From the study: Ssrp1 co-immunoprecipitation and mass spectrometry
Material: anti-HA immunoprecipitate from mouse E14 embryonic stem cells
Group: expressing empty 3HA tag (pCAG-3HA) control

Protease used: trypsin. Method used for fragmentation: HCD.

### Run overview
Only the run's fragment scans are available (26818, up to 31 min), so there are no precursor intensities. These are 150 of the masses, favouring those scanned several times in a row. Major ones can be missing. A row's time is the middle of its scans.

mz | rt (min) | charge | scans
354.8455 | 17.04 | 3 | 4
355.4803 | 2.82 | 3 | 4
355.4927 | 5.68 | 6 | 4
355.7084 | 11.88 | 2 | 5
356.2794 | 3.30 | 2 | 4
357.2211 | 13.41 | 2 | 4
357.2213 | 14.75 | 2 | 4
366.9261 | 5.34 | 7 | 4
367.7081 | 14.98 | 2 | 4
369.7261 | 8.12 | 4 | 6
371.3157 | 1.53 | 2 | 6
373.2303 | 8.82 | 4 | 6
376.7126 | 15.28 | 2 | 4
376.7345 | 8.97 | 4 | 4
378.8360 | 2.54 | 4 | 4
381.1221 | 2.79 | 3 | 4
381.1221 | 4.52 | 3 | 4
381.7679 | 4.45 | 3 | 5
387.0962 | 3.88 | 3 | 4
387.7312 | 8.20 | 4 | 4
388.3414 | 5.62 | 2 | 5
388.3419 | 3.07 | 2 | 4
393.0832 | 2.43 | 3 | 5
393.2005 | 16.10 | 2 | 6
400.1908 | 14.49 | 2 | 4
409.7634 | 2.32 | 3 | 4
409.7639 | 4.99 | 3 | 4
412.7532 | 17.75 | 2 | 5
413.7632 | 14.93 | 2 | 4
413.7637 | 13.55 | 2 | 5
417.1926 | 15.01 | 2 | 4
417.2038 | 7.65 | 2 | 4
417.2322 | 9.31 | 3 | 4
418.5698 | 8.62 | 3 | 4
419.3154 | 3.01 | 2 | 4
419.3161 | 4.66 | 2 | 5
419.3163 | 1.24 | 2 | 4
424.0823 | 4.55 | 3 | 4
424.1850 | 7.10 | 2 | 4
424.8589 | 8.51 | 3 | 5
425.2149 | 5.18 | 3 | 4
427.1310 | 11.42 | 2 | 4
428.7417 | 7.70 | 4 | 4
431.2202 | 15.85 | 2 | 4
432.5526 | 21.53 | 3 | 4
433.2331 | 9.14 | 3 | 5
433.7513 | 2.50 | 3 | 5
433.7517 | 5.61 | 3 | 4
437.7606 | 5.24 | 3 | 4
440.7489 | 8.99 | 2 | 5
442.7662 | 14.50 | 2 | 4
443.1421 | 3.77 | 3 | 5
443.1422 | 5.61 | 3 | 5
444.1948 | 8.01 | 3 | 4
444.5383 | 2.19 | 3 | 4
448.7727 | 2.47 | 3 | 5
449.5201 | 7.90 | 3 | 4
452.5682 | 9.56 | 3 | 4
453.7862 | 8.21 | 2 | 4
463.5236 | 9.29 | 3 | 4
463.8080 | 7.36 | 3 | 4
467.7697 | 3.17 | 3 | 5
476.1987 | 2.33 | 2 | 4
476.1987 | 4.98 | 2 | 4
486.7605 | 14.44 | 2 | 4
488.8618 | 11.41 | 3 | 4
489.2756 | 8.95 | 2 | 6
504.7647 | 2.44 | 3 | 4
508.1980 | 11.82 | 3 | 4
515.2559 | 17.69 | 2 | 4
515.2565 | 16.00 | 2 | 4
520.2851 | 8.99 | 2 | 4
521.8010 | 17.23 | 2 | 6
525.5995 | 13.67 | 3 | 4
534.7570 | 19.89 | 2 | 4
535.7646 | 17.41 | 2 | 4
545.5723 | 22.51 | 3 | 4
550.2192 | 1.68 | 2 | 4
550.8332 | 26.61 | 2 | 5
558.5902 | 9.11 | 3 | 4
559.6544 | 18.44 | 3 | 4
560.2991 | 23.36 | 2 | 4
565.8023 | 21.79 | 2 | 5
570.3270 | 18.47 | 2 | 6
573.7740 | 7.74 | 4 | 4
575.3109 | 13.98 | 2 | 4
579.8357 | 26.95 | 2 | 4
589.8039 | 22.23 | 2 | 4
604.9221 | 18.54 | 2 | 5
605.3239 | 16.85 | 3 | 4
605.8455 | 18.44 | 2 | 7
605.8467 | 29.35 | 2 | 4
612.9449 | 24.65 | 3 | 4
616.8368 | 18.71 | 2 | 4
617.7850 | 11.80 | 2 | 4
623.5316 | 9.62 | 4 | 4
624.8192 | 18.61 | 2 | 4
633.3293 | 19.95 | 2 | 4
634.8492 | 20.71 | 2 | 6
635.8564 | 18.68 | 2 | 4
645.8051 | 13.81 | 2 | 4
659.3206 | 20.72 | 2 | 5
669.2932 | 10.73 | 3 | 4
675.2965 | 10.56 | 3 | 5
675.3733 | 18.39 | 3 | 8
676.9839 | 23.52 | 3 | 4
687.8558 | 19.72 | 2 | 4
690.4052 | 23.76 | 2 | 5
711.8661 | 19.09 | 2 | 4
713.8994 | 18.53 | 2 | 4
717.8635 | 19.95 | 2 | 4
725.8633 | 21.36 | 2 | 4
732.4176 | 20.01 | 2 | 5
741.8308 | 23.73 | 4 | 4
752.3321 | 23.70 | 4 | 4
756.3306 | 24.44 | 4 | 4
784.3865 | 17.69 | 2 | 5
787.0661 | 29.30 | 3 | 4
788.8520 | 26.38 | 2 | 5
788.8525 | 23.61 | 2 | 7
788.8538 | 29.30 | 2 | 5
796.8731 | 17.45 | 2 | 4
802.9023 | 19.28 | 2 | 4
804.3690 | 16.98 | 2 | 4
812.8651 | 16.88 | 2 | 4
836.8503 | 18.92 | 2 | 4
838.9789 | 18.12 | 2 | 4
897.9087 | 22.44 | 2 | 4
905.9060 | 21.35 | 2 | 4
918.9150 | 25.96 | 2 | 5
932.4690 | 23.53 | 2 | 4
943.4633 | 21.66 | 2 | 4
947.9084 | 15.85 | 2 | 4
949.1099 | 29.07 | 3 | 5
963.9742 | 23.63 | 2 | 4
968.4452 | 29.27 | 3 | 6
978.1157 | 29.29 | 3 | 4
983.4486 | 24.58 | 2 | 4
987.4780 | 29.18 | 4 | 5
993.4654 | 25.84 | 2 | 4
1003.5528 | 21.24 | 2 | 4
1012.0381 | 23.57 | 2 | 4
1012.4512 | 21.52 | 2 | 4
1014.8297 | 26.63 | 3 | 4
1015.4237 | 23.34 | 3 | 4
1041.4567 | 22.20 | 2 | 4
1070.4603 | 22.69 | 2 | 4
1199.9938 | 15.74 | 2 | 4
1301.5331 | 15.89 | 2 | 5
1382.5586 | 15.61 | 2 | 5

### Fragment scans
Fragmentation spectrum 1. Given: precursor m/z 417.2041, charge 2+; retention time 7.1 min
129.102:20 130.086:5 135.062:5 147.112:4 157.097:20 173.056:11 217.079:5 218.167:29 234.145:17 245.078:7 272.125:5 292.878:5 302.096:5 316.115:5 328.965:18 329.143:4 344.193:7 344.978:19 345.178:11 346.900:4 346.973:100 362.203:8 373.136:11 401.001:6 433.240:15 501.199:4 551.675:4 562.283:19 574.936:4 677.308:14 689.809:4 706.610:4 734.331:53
Peak assignments:
m/z 147.112: y1
m/z 234.145: y2
m/z 362.203: y3
m/z 433.240: y4
m/z 562.283: y5
m/z 677.308: y6
m/z 734.331: y7
m/z 157.097: b2
m/z 272.125: b3
m/z 130.086: y1-NH3
m/z 344.193: y3-H2O
m/z 345.178: y3-NH3
m/z 129.102: a2
m/z 173.056: GD internal
m/z 217.079: DE-CO internal
m/z 245.078: DE internal
m/z 302.096: GDE internal
m/z 316.115: DEA internal
m/z 329.143: EAQ internal
m/z 373.136: GDEA internal
Assignment: VGDEAQSK - secure
Source protein: Actin, cytoplasmic 2 (Actg1, P63260) (or a close relative)

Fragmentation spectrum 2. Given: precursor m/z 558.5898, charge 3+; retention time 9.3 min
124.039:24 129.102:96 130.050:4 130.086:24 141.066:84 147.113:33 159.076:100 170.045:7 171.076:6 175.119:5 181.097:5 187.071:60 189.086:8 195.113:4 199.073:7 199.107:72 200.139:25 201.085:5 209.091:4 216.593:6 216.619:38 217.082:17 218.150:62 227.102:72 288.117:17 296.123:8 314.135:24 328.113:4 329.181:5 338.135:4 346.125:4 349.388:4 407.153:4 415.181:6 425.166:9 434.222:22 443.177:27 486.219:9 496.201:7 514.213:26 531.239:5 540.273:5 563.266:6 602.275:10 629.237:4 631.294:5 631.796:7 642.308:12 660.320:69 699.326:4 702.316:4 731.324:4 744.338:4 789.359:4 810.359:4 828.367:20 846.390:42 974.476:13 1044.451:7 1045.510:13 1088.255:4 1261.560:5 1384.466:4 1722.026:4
Peak assignments:
m/z 147.113: y1
m/z 218.150: y2
m/z 434.222: y4
m/z 563.266: y5
m/z 660.320: y6
m/z 789.359: y7
m/z 846.390: y8
m/z 974.476: y9
m/z 1045.510: y10
m/z 631.294: y12^2
m/z 744.338: y14^2
m/z 187.071: b2
m/z 629.237: b6
m/z 828.367: b8
m/z 129.102: y1-H2O
m/z 130.086: y1-NH3
m/z 200.139: y2-H2O
m/z 329.181: y3-H2O
m/z 642.308: y6-H2O
m/z 415.181: y8-NH3^2
m/z 810.359: b8-H2O
m/z 159.076: a2
m/z 189.086: ES-CO internal
m/z 199.073: ES-H2O internal
m/z 199.107: EP-CO internal
m/z 201.085: EA internal
m/z 209.091: EP-H2O internal
m/z 217.082: ES internal
m/z 227.102: EP internal
m/z 288.117: SEA internal
m/z 296.123: PES-H2O internal
m/z 314.135: PES internal
m/z 328.113: ESE-H2O internal
m/z 346.125: ESE internal
m/z 443.177: EPES internal
m/z 514.213: PESEA internal
m/z 631.796: y12^2 iso1
Assignment: GEPESEAKGEPESEAK - secure
Source protein: Germ cell nuclear acidic protein (Gcna, A0A1D9BZF0)

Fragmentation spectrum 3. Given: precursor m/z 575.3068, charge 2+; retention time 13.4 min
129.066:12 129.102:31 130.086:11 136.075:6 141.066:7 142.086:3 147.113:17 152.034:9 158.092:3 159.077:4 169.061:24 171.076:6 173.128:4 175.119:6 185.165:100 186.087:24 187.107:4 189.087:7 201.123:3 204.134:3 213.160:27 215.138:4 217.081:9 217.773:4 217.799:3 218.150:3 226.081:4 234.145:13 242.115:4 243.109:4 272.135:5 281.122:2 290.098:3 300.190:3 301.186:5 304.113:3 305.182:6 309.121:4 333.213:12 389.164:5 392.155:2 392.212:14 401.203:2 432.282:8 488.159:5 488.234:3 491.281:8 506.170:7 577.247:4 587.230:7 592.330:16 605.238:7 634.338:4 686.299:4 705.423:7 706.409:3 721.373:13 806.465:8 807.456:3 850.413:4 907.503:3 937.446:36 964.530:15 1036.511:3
Peak assignments:
m/z 147.113: y1
m/z 234.145: y2
m/z 333.213: y3
m/z 432.282: y4
m/z 634.338: y6
m/z 721.373: y7
m/z 850.413: y8
m/z 937.446: y9
m/z 1036.511: y10
m/z 213.160: b2
m/z 300.190: b3
m/z 129.102: y1-H2O
m/z 130.086: y1-NH3
m/z 185.165: a2
m/z 187.107: VS internal
m/z 189.087: SE-CO internal
m/z 217.081: SE internal
m/z 290.098: SSD internal
m/z 304.113: SES internal
m/z 389.164: SSDV internal
m/z 401.203: SDVV internal
Assignment: LVSESSDVVSK - secure
Source protein: Keratin, type II cytoskeletal 8 (Krt8, P11679) (or a close relative)

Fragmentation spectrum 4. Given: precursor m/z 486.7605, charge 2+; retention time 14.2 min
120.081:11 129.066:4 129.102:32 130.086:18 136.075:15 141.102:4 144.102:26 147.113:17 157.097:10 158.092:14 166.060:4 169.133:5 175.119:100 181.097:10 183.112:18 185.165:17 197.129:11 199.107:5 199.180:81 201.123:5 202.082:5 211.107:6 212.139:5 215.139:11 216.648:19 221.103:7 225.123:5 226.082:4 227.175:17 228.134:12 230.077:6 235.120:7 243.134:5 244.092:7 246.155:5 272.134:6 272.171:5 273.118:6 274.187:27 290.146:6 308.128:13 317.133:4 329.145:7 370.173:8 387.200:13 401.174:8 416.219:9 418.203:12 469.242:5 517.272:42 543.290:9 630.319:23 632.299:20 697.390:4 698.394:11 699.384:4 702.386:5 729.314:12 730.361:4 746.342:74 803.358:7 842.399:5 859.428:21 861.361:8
Peak assignments:
m/z 175.119: y1
m/z 290.146: y2
m/z 418.203: y3
m/z 517.272: y4
m/z 632.299: y5
m/z 746.342: y6
m/z 859.428: y7
m/z 227.175: b2
m/z 158.092: y1-NH3
m/z 272.134: y2-H2O
m/z 273.118: y2-NH3
m/z 401.174: y3-NH3
m/z 729.314: y6-NH3
m/z 842.399: y7-NH3
m/z 199.180: a2
m/z 202.082: ND-CO internal
m/z 228.134: LN internal
m/z 230.077: ND internal
m/z 244.092: QD internal
m/z 329.145: NDV internal
Assignment: ILNDVQDR - secure
Source protein: ATP-dependent RNA helicase DDX39A (Ddx39a, Q8VDW0) (or a close relative)

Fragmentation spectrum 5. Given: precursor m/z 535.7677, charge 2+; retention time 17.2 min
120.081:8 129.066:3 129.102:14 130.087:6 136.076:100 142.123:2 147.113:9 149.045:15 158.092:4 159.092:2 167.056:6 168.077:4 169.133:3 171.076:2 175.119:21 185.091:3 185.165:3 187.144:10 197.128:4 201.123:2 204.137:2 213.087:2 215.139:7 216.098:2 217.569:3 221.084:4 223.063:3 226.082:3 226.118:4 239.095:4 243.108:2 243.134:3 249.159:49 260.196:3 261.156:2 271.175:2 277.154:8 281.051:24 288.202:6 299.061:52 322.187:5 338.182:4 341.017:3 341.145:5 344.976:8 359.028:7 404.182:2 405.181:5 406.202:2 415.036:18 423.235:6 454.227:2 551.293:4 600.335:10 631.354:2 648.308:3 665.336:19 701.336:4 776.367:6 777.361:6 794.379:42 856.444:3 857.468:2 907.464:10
Peak assignments:
m/z 175.119: y1
m/z 322.187: y2
m/z 423.235: y3
m/z 551.293: y4
m/z 665.336: y5
m/z 794.379: y6
m/z 907.464: y7
m/z 277.154: b2
m/z 158.092: y1-NH3
m/z 776.367: y6-H2O
m/z 249.159: a2
m/z 215.139: LE-CO internal
m/z 243.108: NQ internal
m/z 243.134: LE internal
m/z 120.081: imm F
m/z 136.076: imm Y
Assignment: YLENQTFR - secure
Source protein: Kinesin-like protein KIF2A (Kif2a, P28740)

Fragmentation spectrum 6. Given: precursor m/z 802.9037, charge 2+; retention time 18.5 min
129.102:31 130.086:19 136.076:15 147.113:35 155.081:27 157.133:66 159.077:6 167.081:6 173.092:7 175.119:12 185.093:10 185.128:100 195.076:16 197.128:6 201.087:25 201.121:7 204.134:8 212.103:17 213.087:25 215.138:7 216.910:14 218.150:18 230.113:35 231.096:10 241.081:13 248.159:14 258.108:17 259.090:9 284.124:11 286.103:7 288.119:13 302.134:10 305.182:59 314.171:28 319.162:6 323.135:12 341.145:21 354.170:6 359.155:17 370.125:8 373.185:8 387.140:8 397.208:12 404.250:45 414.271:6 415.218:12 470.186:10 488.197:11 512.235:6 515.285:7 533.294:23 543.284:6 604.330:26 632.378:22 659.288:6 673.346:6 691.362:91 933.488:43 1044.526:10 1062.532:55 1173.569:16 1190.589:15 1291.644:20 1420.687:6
Peak assignments:
m/z 147.113: y1
m/z 218.150: y2
m/z 305.182: y3
m/z 404.250: y4
m/z 533.294: y5
m/z 604.330: y6
m/z 691.362: y7
m/z 933.488: y9
m/z 1062.532: y10
m/z 1190.589: y11
m/z 1291.644: y12
m/z 1420.687: y13
m/z 185.128: b2
m/z 314.171: b3
m/z 415.218: b4
m/z 129.102: y1-H2O
m/z 130.086: y1-NH3
m/z 201.121: y2-NH3
m/z 515.285: y5-H2O
m/z 673.346: y7-H2O
m/z 1044.526: y10-H2O
m/z 1173.569: y11-NH3
m/z 397.208: b4-H2O
m/z 157.133: a2
m/z 159.077: SA internal
m/z 173.092: AE-CO internal
m/z 201.087: AE internal
m/z 212.103: TQ-H2O internal
m/z 213.087: ET-H2O internal
m/z 230.113: TQ internal
m/z 231.096: ET internal
m/z 241.081: EE-H2O internal
m/z 258.108: QE internal
m/z 259.090: EE internal
m/z 284.124: AET-H2O internal
m/z 288.119: SAE internal
m/z 302.134: AET internal
m/z 341.145: ETQ-H2O internal
m/z 359.155: ETQ internal
m/z 488.197: ETQE internal
Assignment: LAETQEEISAEVSAK - secure
Source protein: Putative RNA-binding protein Luc7-like 1 (Luc7l, Q9CYI4)

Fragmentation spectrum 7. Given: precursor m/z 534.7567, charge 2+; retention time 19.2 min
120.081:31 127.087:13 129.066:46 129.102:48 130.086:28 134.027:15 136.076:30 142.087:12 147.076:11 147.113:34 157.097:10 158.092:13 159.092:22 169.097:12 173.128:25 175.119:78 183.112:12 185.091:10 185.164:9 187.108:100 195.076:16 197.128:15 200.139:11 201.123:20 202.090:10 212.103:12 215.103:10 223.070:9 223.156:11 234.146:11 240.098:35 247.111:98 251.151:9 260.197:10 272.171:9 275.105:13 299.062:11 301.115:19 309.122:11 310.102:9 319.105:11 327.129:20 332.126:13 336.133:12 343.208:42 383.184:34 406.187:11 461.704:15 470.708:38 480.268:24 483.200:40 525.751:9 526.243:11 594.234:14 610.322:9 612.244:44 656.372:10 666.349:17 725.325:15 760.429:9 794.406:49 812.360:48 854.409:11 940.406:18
Peak assignments:
m/z 147.113: y1
m/z 260.197: y2
m/z 854.409: y7
m/z 215.103: b2
m/z 129.102: y1-H2O
m/z 130.086: y1-NH3
m/z 187.108: a2
m/z 525.751: precursor-H2O^2
m/z 526.243: precursor-NH3^2
m/z 136.076: imm Y
Assignment: DVDNAYMIK - probable
Source protein: Keratin, type II cytoskeletal 2 epidermal (KRT2, P35908, Homo sapiens) (or a close relative), a common contaminant

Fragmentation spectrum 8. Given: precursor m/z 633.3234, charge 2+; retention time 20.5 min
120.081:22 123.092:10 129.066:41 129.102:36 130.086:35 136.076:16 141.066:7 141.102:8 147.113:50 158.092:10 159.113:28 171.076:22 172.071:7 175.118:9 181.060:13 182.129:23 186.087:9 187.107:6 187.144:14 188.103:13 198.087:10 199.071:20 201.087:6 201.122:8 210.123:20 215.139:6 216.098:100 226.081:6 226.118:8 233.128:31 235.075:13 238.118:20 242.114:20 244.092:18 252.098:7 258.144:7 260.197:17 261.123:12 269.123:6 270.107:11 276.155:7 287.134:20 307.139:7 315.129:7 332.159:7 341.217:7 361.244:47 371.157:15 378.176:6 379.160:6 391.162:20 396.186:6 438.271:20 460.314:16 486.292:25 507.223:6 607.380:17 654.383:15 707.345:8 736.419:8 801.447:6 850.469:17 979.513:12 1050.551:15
Peak assignments:
m/z 147.113: y1
m/z 260.197: y2
m/z 361.244: y3
m/z 460.314: y4
m/z 607.380: y5
m/z 736.419: y6
m/z 850.469: y7
m/z 979.513: y8
m/z 1050.551: y9
m/z 216.098: b2
m/z 287.134: b3
m/z 129.102: y1-H2O
m/z 130.086: y1-NH3
m/z 198.087: b2-H2O
m/z 199.071: b2-NH3
m/z 269.123: b3-H2O
m/z 270.107: b3-NH3
m/z 188.103: a2
m/z 158.092: NA-CO internal
m/z 186.087: NA internal
m/z 187.144: TI-CO internal
m/z 201.087: AE internal
m/z 201.122: VT internal
m/z 215.139: TI internal
m/z 226.081: EN-H2O internal
m/z 244.092: EN internal
m/z 315.129: NAE internal
m/z 391.162: NEF internal
m/z 120.081: imm F
Assignment: TNAENEFVTIK - secure
Source protein: Keratin, type II cytoskeletal 1 (KRT1, P04264, Homo sapiens) (or a close relative), a common contaminant

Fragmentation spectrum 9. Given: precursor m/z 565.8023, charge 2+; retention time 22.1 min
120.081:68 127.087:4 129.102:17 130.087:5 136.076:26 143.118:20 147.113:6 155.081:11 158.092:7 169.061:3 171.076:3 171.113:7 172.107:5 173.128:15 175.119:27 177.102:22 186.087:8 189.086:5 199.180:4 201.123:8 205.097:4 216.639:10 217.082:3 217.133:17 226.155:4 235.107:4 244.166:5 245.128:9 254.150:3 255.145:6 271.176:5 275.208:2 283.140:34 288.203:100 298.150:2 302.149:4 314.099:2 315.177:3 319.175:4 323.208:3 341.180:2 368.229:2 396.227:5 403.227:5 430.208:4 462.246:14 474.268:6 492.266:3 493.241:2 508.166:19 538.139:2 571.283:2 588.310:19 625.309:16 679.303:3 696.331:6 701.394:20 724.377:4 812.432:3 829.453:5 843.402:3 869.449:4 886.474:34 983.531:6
Peak assignments:
m/z 175.119: y1
m/z 288.203: y2
m/z 403.227: y3
m/z 474.268: y4
m/z 588.310: y5
m/z 701.394: y6
m/z 829.453: y7
m/z 886.474: y8
m/z 983.531: y9
m/z 492.266: y9^2
m/z 245.128: b2
m/z 302.149: b3
m/z 430.208: b4
m/z 843.402: b8
m/z 158.092: y1-NH3
m/z 271.176: y2-NH3
m/z 571.283: y5-NH3
m/z 812.432: y7-NH3
m/z 869.449: y8-NH3
m/z 217.133: a2
m/z 127.087: PG-CO internal
m/z 155.081: PG internal
m/z 186.087: GQ internal
m/z 283.140: PGQ internal
m/z 396.227: PGQL internal
m/z 120.081: imm F
Assignment: FPGQLNADLR - secure
Source protein: Tubulin beta-5 chain (Tubb5, P99024) (or a close relative)

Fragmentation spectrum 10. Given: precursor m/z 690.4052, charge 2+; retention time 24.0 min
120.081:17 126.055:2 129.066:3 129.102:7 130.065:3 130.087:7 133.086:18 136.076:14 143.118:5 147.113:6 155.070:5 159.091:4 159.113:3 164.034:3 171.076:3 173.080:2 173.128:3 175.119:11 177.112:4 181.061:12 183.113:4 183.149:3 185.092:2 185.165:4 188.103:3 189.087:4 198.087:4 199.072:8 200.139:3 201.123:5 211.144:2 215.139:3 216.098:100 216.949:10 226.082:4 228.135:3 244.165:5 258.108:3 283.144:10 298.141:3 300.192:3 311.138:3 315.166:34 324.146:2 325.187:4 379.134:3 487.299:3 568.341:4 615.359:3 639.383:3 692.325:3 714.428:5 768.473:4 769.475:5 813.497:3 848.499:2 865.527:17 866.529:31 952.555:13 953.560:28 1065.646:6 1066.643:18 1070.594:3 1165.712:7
Peak assignments:
m/z 175.119: y1
m/z 487.299: y4
m/z 768.473: y7
m/z 865.527: y8
m/z 952.555: y9
m/z 1065.646: y10
m/z 216.098: b2
m/z 315.166: b3
m/z 848.499: y8-NH3
m/z 198.087: b2-H2O
m/z 199.072: b2-NH3
m/z 298.141: b3-NH3
m/z 188.103: a2
m/z 300.192: VIS internal
Assignment: SQVISPPLAQAIR - secure
Source protein: Lamina-associated polypeptide 2, isoforms alpha/zeta (Tmpo, Q61033)

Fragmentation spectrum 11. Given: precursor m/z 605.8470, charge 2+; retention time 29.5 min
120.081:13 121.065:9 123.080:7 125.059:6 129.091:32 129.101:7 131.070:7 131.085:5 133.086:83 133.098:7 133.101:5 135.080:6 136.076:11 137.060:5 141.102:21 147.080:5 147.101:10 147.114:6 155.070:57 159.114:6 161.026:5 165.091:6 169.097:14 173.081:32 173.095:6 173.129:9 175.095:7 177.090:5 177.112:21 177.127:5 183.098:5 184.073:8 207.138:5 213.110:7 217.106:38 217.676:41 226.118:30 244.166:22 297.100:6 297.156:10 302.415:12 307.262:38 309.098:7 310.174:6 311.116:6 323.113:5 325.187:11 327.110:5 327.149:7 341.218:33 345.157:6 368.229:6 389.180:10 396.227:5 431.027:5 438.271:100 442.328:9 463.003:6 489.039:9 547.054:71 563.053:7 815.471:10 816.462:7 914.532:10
Peak assignments:
m/z 147.114: y1
m/z 244.166: y2
m/z 341.218: y3
m/z 438.271: y4
m/z 815.471: y7
m/z 914.532: y8
m/z 169.097: b2
m/z 297.156: b3
m/z 396.227: b4
m/z 129.101: y1-H2O
m/z 141.102: a2
m/z 368.229: a4
m/z 325.187: PQV internal
m/z 136.076: imm Y
Assignment: APQVYTIPPPK - secure
Source protein: Ig gamma-1 chain C region secreted form (Ighg1, P01868)

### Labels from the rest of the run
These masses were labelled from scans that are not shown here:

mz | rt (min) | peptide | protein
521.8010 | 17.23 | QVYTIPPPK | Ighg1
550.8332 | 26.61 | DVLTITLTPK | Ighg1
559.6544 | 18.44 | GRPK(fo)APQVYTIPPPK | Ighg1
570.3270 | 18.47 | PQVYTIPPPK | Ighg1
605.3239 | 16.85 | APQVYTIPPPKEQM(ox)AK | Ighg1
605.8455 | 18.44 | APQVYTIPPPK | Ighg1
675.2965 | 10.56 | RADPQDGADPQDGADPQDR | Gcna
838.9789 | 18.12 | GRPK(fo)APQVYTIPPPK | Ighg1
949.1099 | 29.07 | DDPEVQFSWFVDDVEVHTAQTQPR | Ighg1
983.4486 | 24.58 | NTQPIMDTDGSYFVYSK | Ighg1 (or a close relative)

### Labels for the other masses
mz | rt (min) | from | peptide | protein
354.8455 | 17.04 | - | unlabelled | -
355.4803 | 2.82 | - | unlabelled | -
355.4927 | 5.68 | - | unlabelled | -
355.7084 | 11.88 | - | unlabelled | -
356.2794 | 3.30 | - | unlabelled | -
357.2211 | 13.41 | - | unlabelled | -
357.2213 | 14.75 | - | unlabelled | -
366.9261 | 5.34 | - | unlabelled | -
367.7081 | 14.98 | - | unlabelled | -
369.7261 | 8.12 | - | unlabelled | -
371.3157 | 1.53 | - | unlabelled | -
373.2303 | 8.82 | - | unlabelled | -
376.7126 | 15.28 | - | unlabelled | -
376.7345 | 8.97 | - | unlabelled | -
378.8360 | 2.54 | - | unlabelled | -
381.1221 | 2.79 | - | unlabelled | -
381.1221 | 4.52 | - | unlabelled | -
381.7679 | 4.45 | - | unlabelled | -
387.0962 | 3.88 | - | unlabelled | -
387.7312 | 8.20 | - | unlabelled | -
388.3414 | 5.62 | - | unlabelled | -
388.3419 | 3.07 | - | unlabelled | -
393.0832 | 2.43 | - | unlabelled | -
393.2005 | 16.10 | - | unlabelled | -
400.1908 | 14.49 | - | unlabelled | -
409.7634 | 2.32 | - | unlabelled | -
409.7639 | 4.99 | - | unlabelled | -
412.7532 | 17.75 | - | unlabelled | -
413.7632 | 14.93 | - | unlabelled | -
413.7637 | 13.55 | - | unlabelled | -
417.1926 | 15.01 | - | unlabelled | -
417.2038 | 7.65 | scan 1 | VGDEAQSK | Actg1 (or a close relative)
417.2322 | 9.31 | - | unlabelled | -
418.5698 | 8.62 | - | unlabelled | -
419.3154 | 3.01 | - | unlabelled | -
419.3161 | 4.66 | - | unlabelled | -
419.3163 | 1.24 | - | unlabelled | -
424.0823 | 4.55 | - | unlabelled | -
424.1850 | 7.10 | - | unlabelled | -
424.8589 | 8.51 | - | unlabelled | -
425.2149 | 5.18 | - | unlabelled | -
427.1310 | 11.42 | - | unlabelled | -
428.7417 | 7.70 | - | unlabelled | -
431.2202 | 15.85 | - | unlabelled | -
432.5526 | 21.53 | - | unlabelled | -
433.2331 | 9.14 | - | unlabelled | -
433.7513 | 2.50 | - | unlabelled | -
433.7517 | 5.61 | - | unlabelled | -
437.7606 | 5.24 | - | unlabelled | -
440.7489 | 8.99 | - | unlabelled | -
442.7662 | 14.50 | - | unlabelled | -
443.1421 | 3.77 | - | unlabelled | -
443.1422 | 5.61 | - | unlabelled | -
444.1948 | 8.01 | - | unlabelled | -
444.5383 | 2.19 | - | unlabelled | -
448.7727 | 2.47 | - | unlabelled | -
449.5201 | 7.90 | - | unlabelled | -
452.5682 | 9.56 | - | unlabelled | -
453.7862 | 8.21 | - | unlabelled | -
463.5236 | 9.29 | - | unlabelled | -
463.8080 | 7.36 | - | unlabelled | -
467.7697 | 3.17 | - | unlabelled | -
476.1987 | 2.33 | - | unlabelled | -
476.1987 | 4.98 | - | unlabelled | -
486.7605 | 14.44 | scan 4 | ILNDVQDR | Ddx39a (or a close relative)
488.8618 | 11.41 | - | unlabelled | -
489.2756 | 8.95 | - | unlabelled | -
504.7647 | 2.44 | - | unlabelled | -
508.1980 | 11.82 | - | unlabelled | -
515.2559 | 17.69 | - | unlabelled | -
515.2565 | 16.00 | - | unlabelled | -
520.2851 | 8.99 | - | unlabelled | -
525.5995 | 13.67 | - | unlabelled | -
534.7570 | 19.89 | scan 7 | DVDNAYMIK | KRT2 of Homo sapiens (or a close relative), a contaminant
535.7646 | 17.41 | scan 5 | YLENQTFR | Kif2a
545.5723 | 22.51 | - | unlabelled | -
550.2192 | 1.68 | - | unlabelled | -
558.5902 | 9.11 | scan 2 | GEPESEAKGEPESEAK | Gcna
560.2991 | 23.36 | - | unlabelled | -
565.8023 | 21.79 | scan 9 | FPGQLNADLR | Tubb5 (or a close relative)
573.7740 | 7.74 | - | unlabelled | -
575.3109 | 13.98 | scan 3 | LVSESSDVVSK | Krt8 (or a close relative)
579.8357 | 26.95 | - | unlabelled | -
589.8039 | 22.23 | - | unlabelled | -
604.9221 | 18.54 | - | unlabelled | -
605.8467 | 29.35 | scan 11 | APQVYTIPPPK | Ighg1
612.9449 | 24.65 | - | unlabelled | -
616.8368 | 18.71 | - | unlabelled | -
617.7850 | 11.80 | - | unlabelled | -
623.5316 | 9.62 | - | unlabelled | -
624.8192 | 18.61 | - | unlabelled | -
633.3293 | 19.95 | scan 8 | TNAENEFVTIK | KRT1 of Homo sapiens (or a close relative), a contaminant
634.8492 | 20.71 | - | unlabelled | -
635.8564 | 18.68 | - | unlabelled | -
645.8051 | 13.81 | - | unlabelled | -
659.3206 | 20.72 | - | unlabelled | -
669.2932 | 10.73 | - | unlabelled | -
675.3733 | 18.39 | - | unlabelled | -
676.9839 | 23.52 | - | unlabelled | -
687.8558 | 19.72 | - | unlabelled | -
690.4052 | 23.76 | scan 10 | SQVISPPLAQAIR | Tmpo
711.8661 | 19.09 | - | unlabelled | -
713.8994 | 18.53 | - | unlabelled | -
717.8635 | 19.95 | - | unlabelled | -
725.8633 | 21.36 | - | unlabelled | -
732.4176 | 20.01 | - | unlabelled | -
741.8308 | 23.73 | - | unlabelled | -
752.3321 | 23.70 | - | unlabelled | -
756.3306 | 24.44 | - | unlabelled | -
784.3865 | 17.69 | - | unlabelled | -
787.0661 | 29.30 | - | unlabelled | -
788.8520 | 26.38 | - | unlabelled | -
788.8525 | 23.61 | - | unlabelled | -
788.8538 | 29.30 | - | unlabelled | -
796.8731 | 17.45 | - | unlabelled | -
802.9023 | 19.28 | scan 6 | LAETQEEISAEVSAK | Luc7l
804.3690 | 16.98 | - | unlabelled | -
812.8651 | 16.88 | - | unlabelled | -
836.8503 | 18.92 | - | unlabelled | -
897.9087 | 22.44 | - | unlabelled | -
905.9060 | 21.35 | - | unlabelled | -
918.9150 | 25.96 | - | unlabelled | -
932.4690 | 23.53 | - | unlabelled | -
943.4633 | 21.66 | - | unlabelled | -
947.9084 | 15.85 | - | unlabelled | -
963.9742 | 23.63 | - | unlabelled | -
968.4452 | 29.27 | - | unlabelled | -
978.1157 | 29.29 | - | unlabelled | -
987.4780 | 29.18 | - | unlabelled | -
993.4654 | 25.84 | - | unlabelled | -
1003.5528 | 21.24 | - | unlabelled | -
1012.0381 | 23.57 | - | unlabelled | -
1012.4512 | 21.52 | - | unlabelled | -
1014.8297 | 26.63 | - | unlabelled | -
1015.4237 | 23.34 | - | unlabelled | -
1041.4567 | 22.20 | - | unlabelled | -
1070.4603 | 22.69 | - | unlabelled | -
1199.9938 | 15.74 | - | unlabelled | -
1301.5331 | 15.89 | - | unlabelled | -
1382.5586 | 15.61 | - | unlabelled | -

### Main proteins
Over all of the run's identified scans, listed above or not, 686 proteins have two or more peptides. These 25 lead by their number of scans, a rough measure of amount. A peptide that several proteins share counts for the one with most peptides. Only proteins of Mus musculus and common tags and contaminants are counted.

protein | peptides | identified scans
Ig gamma-1 chain C region secreted form (Ighg1, P01868) | 61 | 202
Lamina-associated polypeptide 2, isoforms alpha/zeta (Tmpo, Q61033) | 68 | 137
Vimentin (Vim, P20152) | 53 | 81
Actin, cytoplasmic 2 (Actg1, P63260) (or a close relative) | 47 | 69
Poly [ADP-ribose] polymerase 1 (Parp1, P11103) | 58 | 67
Unconventional myosin-Ib (Myo1b, P46735) | 56 | 60
Complement C3 (C3, P01027) | 54 | 59
Tubulin beta-5 chain (Tubb5, P99024) | 27 | 52
Germ cell nuclear acidic protein (Gcna, A0A1D9BZF0) | 23 | 46
Keratin, type II cytoskeletal 1 (KRT1, P04264, Homo sapiens), a common contaminant | 37 | 44
Lamina-associated polypeptide 2, isoforms beta/delta/epsilon/gamma (Tmpo, Q61029) | 26 | 43
Keratin, type I cytoskeletal 10 (KRT10, P13645, Homo sapiens), a common contaminant | 33 | 42
Myosin phosphatase Rho-interacting protein (Mprip, P97434) | 37 | 40
Immunoglobulin kappa constant (Igkc, P01837) | 17 | 40
Inner nuclear membrane protein Man1 (Lemd3, Q9WU40) | 34 | 39
Elongation factor 1-alpha 1 (Eef1a1, P10126) | 25 | 39
Myosin-9 (Myh9, Q8VDD5) | 36 | 38
Breast cancer anti-estrogen resistance protein 1 (Bcar1, Q61140) | 35 | 38
Trypsin (P00761, Sus scrofa), a common contaminant | 16 | 38
Keratin, type I cytoskeletal 9 (KRT9, P35527, Homo sapiens), a common contaminant | 29 | 37
Unconventional myosin-Ic (Myo1c, Q9WTI7) | 34 | 34
Albumin (Alb, P07724) | 30 | 33
Glyceraldehyde-3-phosphate dehydrogenase (Gapdh, P16858) | 25 | 33
Tubulin alpha-1A chain (Tuba1a, P68369) (or a close relative) | 24 | 32
Pregnancy zone protein (Pzp, Q61838) | 30 | 30